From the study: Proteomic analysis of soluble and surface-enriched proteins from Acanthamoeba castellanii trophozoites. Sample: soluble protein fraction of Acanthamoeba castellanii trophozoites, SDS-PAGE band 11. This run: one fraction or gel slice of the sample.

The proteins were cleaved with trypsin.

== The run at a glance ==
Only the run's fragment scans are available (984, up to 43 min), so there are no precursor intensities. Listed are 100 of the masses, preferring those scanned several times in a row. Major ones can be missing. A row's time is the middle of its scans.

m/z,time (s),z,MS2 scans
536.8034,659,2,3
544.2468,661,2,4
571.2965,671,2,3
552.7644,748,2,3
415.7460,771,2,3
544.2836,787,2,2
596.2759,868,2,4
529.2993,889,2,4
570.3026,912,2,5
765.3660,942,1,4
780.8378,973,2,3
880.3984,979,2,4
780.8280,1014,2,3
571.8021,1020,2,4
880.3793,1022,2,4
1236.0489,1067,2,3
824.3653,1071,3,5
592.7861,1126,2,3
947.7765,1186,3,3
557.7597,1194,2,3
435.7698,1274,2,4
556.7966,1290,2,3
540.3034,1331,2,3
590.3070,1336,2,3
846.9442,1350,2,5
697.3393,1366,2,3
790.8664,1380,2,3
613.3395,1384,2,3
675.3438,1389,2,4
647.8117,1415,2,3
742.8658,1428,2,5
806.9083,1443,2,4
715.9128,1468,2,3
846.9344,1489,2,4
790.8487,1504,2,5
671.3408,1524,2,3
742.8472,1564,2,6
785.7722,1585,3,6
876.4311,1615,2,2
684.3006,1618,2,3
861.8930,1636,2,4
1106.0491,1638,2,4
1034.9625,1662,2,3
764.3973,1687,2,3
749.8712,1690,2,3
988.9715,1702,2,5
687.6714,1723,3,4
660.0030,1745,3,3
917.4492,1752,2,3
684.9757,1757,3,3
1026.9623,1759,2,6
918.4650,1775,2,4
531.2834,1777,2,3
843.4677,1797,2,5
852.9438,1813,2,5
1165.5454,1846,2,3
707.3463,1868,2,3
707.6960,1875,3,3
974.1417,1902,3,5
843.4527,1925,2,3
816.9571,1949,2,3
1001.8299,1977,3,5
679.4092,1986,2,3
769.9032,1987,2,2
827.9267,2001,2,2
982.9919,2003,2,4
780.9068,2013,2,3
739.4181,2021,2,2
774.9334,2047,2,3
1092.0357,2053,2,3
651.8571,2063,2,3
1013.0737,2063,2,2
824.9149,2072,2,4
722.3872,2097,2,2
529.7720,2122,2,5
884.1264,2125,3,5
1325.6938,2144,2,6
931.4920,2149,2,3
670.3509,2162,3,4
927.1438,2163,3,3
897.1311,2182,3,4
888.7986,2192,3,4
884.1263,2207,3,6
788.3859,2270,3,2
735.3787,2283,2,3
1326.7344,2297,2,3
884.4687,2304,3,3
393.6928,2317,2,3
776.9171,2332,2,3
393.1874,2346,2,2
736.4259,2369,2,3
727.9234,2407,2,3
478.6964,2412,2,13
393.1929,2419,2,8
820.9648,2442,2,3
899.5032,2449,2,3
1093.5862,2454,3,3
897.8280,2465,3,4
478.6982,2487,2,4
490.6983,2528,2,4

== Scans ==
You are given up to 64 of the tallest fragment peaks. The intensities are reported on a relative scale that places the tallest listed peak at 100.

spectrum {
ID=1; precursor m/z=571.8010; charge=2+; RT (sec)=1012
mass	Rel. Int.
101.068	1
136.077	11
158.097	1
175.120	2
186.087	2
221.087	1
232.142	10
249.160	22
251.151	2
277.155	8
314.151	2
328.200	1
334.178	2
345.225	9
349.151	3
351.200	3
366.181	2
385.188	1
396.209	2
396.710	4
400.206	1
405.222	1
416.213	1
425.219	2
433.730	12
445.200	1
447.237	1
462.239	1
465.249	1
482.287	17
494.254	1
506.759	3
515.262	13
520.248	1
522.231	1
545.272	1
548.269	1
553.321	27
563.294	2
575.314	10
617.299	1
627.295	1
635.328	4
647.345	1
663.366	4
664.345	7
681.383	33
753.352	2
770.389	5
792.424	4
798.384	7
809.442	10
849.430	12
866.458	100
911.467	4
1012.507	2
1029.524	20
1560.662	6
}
Ranking: {"LYGQQAHIGR": "very strong, 99%"}
Explained peaks: y_8 866.46; y_6 681.38; y_5 553.32; a_2 249.16; y_9 1029.52; y_4 482.29; y_9++ 515.26; y_8-NH3 849.43; y_8++ 433.73; immonium Y 136.08; y_2 232.14; y_7 809.44; y_3 345.23; b_2 277.16; y_6-NH3 664.35; b_7 798.38; a_7 770.39; y_7-NH3++ 396.71; y_7-NH3 792.42; b_8 911.47; y_9-NH3++ 506.76; internal-YGQ 349.15; y_1 175.12; y_9-NH3 1012.51; y_8-NH3++ 425.22; precursor-NH3++ 563.29; internal-GQ 186.09; internal-GQQ 314.15; internal-HI 251.15; b_3 334.18; b_4 462.24; b_4-NH3 445.20; y_3-NH3 328.20; immonium Q 101.07; y_7++ 405.22; b_8-H2O++ 447.24; internal-GQQA 385.19; y_1-NH3 158.10; y_4-NH3 465.25

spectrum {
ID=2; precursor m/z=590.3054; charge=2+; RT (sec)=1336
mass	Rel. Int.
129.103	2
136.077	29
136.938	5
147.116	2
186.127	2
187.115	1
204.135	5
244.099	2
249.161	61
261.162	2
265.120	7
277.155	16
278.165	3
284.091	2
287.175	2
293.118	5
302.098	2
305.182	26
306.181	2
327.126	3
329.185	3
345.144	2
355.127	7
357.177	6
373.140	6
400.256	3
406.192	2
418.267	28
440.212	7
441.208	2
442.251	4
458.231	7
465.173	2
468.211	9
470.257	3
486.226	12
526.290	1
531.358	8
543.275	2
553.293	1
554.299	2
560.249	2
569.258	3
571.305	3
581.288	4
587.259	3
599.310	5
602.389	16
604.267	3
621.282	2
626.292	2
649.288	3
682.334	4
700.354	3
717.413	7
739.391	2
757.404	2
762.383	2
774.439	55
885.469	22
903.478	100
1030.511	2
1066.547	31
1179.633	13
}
Ranking: {"LYEGDAILTGK": "strong, 90%"}
Explained peaks: y_9 903.48; a_2 249.16; y_8 774.44; y_10 1066.55; immonium Y 136.08; y_4 418.27; y_3 305.18; y_9-H2O 885.47; b_2 277.16; y_6 602.39; precursor 1179.63; y_5 531.36; y_7 717.41; internal-YE-CO 265.12; internal-GDAI 357.18; internal-EGDA 373.14; internal-YE 293.12; y_2 204.14; y_4-H2O 400.26; b_6 649.29; internal-EGD-H2O 284.09; y_3 iso1 306.18; internal-EGD 302.10; b_7 762.38; a_6 621.28; y_1 147.12; y_1-H2O 129.10; y_3-H2O 287.18; y_2-H2O 186.13; y_8-NH3 757.40; b_3 406.19

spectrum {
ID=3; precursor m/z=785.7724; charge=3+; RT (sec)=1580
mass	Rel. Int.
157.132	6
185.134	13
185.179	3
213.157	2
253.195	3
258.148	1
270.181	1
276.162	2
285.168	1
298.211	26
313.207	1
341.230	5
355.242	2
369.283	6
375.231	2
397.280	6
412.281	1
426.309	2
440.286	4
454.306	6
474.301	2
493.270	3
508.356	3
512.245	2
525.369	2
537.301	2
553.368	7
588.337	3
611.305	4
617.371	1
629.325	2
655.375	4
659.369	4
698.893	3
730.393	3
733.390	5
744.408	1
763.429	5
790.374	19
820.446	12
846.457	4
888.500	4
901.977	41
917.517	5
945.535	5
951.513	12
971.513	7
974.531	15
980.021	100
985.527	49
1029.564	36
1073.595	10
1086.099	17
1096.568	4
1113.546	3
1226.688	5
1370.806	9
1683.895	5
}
Ranking: {"AILIGVYNE(+14.02)K(+14.02)IQPGTAANVVEK": "moderate, 80%"}
Explained peaks: y_10 985.53; y_19++ 1029.56; b_3 298.21; y_20++ 1086.10; b_2 185.13; b_12 1370.81; internal-ILIG 397.28; a_2 157.13; y_12 1226.69; y_11-NH3 1096.57; y_6 659.37; y_9 888.50; y_7 730.39; y_11 1113.55; y_5 588.34; y_10++ 493.27; y_3 375.23; y_2 276.16; internal-PGTAAN 512.25; y_4 474.30; internal-IGV 270.18; y_2-H2O 258.15

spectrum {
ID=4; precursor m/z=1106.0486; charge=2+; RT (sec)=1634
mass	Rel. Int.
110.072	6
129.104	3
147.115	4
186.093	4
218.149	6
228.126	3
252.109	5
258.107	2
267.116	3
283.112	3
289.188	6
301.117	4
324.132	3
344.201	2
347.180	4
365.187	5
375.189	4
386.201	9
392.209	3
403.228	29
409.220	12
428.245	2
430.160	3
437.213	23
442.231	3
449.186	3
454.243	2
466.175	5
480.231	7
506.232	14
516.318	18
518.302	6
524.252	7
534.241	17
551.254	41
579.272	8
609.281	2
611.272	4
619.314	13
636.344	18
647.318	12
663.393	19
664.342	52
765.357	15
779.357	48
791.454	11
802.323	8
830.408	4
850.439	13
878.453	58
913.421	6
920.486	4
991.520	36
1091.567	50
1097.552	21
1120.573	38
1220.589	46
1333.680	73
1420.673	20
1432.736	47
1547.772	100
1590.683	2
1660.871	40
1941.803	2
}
Ranking: {"LGEHNIDVLEGNEQFINAAK": "very strong, 99%"}
Explained peaks: y_14 1547.77; y_12 1333.68; b_8 878.45; b_6 664.34; y_10 1091.57; b_7 779.36; y_13 1432.74; y_11 1220.59; b_5 551.25; y_15 1660.87; b_10 1120.57; b_9 991.52; y_4 403.23; b_4 437.21; precursor-NH3++ 1097.55; b_13 1420.67; y_6 663.39; y_5 516.32; a_6 636.34; b_5-NH3 534.24; y_14-H2O++ 765.36; a_8 850.44; a_4 409.22; b_6-NH3 647.32; y_7 791.45; y_4-NH3 386.20; y_3 289.19; y_2 218.15; immonium H 110.07; internal-HN 252.11; y_8 920.49; y_1 147.12; internal-EGN 301.12; internal-GEH 324.13; internal-NIDV 442.23; internal-EGNE 430.16; y_1-H2O 129.10; internal-EQ 258.11

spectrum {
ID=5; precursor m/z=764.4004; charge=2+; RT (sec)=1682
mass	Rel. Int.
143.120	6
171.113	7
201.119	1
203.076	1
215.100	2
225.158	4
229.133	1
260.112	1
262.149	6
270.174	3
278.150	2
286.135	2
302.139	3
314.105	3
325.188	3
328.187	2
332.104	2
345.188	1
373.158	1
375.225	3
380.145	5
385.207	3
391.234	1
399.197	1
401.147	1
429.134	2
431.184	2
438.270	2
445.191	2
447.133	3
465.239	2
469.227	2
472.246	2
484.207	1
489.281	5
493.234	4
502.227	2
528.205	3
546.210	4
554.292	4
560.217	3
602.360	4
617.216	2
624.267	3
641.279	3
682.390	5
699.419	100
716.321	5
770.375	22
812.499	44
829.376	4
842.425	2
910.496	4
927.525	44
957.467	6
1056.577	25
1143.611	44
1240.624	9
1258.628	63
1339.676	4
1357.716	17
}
Ranking: {"GIVDSEDLPLNISR": "very strong, 99%"}
Explained peaks: y_6 699.42; y_11 1258.63; y_8 927.53; y_10 1143.61; y_7 812.50; y_9 1056.58; y_12 1357.72; y_11-H2O 1240.62; b_2 171.11; a_2 143.12; y_2 262.15; y_4 489.28; y_6-NH3 682.39; b_7 716.32; y_12-H2O 1339.68; y_5 602.36; b_8 829.38; y_8-NH3 910.50; b_4 385.21; y_3 375.23; internal-PLN 325.19; internal-VDS 302.14; internal-DSED 447.13; b_3 270.17; internal-DSE 332.10; internal-SEDL 445.19; b_5 472.25; internal-VD 215.10; internal-IVD 328.19; internal-LPLN 438.27; internal-VDSE 431.18

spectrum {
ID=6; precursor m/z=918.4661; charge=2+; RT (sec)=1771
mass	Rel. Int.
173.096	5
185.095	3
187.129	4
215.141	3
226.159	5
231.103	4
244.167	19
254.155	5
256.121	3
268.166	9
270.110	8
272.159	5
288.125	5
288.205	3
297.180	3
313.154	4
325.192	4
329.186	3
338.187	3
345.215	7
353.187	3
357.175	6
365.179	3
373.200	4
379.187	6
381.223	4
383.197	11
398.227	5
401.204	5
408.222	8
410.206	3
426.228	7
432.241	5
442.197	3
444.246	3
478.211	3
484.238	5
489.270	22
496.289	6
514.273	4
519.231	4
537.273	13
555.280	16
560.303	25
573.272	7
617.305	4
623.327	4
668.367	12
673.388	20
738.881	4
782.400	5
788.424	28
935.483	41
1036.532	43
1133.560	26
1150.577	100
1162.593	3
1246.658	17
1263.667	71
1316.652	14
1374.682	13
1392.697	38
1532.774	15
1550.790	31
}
Ranking: {"ATLGTELNTFDLAGSTPK": "very strong, 99%"}
Explained peaks: y_11 1150.58; y_12 1263.67; y_10 1036.53; y_9 935.48; y_13 1392.70; y_15 1550.79; y_8 788.42; y_11-NH3 1133.56; y_6 560.30; y_5 489.27; y_7 673.39; y_2 244.17; y_12-NH3 1246.66; b_6-H2O 555.28; y_15-H2O 1532.77; y_13-H2O 1374.68; b_7-H2O 668.37; b_3-H2O 268.17; internal-GTE-H2O 270.11; y_3 345.22; b_5-H2O 426.23; internal-ELN 357.18; internal-TLG 272.16; internal-GTE 288.13; b_2 173.10; internal-LGTE 401.20; internal-TLG-H2O 254.16; y_4 432.24; b_8-H2O 782.40; y_2-H2O 226.16; y_12-H2O++ 623.33; y_14-NH3++ 738.88; b_4-H2O 325.19; internal-TE 231.10; b_5 444.25; internal-TL 215.14; internal-LNT 329.19

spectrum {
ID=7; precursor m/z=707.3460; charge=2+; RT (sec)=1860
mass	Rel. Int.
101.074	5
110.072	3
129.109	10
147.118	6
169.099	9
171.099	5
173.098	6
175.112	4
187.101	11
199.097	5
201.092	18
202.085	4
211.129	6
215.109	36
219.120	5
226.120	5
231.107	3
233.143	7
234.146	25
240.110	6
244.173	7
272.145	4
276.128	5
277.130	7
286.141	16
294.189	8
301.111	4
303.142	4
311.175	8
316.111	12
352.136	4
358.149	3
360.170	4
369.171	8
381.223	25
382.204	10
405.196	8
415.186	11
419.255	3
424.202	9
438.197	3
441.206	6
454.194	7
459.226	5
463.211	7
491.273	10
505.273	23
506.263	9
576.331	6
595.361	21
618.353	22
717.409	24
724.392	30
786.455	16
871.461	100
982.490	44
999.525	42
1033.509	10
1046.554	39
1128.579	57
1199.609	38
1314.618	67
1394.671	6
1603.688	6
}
Ranking: {"VDAEQFETLFSK": "very strong, 99%"}
Explained peaks: y_7 871.46; y_11 1314.62; y_9 1128.58; y_8-NH3 982.49; y_8 999.53; y_10 1199.61; b_2 215.11; y_6 724.39; y_3 381.22; y_2 234.15; y_5 595.36; internal-AE 201.09; b_3 286.14; b_4 415.19; a_2 187.10; y_8-H2O++ 491.27; b_9 1033.51; y_1 147.12; internal-AE-CO 173.10; immonium Q 101.07

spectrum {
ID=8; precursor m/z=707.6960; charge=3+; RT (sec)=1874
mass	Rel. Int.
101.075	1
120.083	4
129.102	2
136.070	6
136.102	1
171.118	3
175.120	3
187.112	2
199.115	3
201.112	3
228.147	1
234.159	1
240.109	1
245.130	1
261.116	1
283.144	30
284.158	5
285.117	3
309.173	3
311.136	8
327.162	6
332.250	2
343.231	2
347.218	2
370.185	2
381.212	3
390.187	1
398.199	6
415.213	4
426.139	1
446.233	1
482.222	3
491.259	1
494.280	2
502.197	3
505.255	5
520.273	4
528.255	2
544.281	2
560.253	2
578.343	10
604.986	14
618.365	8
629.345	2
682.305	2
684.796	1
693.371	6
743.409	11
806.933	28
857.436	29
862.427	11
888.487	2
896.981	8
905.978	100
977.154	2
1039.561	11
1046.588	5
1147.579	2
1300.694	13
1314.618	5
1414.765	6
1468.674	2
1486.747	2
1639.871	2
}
Ranking: {"YFPTQALNFAFKDQFKR": "very strong, 99%"}
Explained peaks: y_15++ 905.98; a_2 283.14; y_14++ 857.44; y_13++ 806.93; y_10 1300.69; y_8 1039.56; y_4 578.34; b_2 311.14; y_15-H2O++ 896.98; internal-PTQ 327.16; y_5 693.37; internal-PTQA 398.20; immonium F 120.08; y_8++ 520.27; y_1 175.12; internal-FAFK 494.28; internal-FP 245.13; internal-ALNF 446.23; b_3-H2O 390.19

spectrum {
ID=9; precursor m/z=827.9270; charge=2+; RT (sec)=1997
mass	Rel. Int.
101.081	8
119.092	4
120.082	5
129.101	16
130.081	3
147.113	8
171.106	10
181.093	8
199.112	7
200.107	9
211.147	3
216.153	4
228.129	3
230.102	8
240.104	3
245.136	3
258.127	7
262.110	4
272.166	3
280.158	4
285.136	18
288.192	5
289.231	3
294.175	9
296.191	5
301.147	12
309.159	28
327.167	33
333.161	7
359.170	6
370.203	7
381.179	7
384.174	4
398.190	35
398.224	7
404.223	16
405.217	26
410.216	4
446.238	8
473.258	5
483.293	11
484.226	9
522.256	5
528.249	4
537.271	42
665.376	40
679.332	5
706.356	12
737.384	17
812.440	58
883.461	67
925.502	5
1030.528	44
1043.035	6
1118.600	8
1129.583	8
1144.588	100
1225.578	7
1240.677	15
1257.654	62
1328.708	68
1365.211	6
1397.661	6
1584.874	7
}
Ranking: {"PTQALNFAFKDQFK": "very strong, 99%"}
Explained peaks: y_9 1144.59; y_11 1328.71; y_7 883.46; y_10 1257.65; y_6 812.44; y_8 1030.53; y_4 537.27; y_5 665.38; b_4 398.19; b_3 327.17; b_3-H2O 309.16; y_3-NH3 405.22; y_1-H2O 129.10; y_10-NH3 1240.68; internal-TQA 301.15; a_2 171.11; y_2 294.18; internal-QA 200.11; b_2-H2O 181.09; internal-ALNF 446.24; y_1 147.11; b_10 1118.60; a_4 370.20; b_2 199.11; internal-NFA 333.16; b_4-NH3 381.18; immonium F 120.08; y_1-NH3 130.08

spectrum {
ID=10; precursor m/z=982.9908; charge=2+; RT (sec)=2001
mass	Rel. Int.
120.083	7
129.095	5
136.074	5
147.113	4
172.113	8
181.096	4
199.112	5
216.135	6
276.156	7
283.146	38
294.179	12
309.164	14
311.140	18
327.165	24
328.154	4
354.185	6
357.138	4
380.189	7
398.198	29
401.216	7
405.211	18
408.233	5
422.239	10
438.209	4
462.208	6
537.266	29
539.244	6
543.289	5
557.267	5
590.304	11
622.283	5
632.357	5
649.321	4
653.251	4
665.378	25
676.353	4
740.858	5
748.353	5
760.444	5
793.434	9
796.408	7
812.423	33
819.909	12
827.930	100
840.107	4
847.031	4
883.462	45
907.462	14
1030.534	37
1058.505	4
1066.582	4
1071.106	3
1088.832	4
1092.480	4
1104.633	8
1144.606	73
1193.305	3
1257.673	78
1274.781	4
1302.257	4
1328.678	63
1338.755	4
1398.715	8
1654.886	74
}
Relative to scan 8, this peptide measures about 156.10 Da lighter. Shared peaks include that scan's b_2. Moved by the same mass, divided by the ion's charge: that scan's y_4 to 422.24 (y_3 here), y_5 to 537.27 (y_4 here), y_8 to 883.46 (y_7 here), y_10 to 1144.61 (y_9 here), y_15++ to 827.93 (y_14++ here).
Ranking: {"YFPTQALNFAFKDQFK": "very strong, 99%"}
Explained peaks: y_14++ 827.93; y_10 1257.67; y_14 1654.89; y_9 1144.61; y_11 1328.68; y_7 883.46; a_2 283.15; y_8 1030.53; y_6 812.42; internal-PTQA 398.20; y_4 537.27; y_5 665.38; internal-PTQ 327.17; b_2 311.14; y_3-NH3 405.21; y_2 294.18; y_3 422.24; immonium F 120.08; a_3 380.19; immonium Y 136.07; y_1 147.11

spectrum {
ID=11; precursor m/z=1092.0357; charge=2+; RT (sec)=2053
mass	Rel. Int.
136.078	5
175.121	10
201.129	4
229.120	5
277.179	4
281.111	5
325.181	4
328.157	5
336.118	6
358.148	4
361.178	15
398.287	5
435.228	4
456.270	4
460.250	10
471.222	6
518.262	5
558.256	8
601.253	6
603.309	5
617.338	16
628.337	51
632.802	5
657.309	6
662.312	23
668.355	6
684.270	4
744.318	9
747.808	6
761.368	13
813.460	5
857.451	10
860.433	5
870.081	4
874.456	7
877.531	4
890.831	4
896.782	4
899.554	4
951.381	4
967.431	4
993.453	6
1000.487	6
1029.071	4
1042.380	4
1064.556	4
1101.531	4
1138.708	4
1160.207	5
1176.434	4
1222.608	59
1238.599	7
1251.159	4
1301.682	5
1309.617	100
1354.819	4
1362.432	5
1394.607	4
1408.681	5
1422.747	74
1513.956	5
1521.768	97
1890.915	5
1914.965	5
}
Ranking: {"DLYGNVVLSGGTTMFPGIADR": "strong, 90%"}
Explained peaks: y_13 1309.62; y_15 1521.77; y_14 1422.75; y_12 1222.61; y_6 628.34; b_6 662.31; y_3 361.18; b_7 761.37; b_8-NH3 857.45; y_1 175.12; b_8 874.46; b_10-H2O 1000.49; b_2 229.12; b_14 1408.68; immonium Y 136.08; y_4-H2O 456.27; a_2 201.13

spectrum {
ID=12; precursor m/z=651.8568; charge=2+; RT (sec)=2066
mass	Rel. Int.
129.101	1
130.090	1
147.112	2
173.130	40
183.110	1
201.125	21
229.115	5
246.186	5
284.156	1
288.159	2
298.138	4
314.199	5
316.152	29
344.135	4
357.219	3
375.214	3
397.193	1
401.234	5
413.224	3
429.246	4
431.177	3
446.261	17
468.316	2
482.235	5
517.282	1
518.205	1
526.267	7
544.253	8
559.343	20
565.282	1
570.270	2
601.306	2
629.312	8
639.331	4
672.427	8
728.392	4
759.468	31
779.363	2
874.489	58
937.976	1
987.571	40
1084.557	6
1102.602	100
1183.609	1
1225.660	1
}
Ranking: {"SLDLDSIIAEVK": "very strong, 99%"}
Explained peaks: y_10 1102.60; y_8 874.49; y_9 987.57; a_2 173.13; y_7 759.47; b_3 316.15; b_2 201.13; y_5 559.34; y_4 446.26; b_5 544.25; y_6 672.43; b_5-H2O 526.27; y_10-H2O 1084.56; internal-LD 229.12; y_2 246.19; a_4 401.23; b_4 429.25; b_3-H2O 298.14; y_3-H2O 357.22; y_3 375.21; internal-DLDS 431.18; y_1 147.11; a_3 288.16; y_1-H2O 129.10; b_2-H2O 183.11; y_1-NH3 130.09

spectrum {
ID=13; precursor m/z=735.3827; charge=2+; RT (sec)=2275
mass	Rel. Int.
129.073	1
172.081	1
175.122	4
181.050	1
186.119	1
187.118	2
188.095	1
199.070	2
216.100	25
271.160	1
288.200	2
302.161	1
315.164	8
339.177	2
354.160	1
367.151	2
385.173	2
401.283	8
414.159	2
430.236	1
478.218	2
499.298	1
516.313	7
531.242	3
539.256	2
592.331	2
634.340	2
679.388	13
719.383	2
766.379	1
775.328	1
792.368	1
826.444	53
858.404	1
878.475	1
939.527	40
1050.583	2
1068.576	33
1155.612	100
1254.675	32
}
Ranking: {"TNVSEIFYDLIR": "very strong, 99%"}
Explained peaks: y_9 1155.61; y_6 826.44; y_7 939.53; y_8 1068.58; y_10 1254.68; b_2 216.10; y_5 679.39; y_3 401.28; b_3 315.16; y_4 516.31; y_1 175.12; b_5 531.24; y_8-H2O 1050.58; b_4-NH3 385.17; y_2 288.20; internal-IFYD 539.26; b_2-NH3 199.07; y_4-NH3 499.30

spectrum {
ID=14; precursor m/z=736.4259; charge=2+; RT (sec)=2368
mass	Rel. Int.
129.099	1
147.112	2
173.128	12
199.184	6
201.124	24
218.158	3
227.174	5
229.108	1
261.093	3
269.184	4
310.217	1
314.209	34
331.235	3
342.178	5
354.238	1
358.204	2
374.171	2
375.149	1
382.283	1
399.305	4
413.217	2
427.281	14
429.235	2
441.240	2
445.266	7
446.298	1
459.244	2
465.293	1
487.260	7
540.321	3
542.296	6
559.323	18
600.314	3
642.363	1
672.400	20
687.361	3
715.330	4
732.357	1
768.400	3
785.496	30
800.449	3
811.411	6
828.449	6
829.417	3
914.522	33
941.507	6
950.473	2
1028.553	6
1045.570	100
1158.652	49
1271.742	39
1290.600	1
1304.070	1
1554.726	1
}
Ranking: {"TVLIMELINNIAK": "very strong, 99%"}
Explained peaks: y_9 1045.57; y_10 1158.65; y_11 1271.74; b_3 314.21; y_8 914.52; y_7 785.50; b_2 201.12; y_6 672.40; y_5 559.32; b_4 427.28; a_2 173.13; internal-LIME 487.26; y_4 445.27; internal-LI-CO 199.18; y_9-NH3 1028.55; y_5-NH3 542.30; internal-LI 227.17; internal-INN 342.18; y_3 331.24; b_5-H2O 540.32; b_6 687.36; internal-ME 261.09; y_2 218.16; b_7 800.45; internal-IME 374.17; y_1 147.11; internal-NNIA 413.22; y_1-H2O 129.10

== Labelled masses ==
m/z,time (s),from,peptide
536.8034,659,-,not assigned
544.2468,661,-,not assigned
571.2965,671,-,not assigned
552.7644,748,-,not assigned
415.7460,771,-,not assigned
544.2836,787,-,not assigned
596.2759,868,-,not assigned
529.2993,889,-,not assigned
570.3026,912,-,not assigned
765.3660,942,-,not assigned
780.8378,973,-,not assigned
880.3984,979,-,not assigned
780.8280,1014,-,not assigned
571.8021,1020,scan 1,LYGQQAHIGR
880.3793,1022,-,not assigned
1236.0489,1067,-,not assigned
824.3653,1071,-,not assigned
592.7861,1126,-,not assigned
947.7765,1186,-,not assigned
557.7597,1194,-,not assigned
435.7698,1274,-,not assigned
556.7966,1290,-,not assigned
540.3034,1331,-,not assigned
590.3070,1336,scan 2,LYEGDAILTGK
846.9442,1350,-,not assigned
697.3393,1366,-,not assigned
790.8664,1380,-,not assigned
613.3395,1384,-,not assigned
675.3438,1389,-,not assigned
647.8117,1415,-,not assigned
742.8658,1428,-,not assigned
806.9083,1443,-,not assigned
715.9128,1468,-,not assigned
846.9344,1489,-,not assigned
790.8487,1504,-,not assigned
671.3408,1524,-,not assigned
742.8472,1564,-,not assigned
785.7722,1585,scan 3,AILIGVYNE(+14.02)K(+14.02)IQPGTAANVVEK (uncertain)
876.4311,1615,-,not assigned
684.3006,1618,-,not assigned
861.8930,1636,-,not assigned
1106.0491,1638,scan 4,LGEHNIDVLEGNEQFINAAK
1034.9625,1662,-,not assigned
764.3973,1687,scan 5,GIVDSEDLPLNISR
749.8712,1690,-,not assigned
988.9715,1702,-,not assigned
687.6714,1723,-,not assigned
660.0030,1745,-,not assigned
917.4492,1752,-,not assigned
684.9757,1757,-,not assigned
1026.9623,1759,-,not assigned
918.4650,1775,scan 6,ATLGTELNTFDLAGSTPK
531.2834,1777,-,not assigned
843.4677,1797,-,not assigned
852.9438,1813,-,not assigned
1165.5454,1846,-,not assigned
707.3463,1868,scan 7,VDAEQFETLFSK
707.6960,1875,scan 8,YFPTQALNFAFKDQFKR
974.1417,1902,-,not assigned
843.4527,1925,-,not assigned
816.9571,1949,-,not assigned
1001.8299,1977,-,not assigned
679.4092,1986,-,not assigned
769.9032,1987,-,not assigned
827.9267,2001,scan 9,PTQALNFAFKDQFK
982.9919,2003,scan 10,YFPTQALNFAFKDQFK
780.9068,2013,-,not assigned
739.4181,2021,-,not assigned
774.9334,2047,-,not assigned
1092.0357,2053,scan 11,DLYGNVVLSGGTTMFPGIADR
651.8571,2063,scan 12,SLDLDSIIAEVK
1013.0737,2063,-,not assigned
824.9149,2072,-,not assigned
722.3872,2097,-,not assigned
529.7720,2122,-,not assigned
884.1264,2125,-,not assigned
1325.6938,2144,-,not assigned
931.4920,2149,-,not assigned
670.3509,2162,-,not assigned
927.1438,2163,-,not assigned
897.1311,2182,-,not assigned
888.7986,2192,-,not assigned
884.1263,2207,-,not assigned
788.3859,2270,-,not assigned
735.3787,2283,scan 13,TNVSEIFYDLIR
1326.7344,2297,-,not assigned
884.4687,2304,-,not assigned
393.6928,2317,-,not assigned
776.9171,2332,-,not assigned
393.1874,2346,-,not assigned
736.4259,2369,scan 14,TVLIMELINNIAK
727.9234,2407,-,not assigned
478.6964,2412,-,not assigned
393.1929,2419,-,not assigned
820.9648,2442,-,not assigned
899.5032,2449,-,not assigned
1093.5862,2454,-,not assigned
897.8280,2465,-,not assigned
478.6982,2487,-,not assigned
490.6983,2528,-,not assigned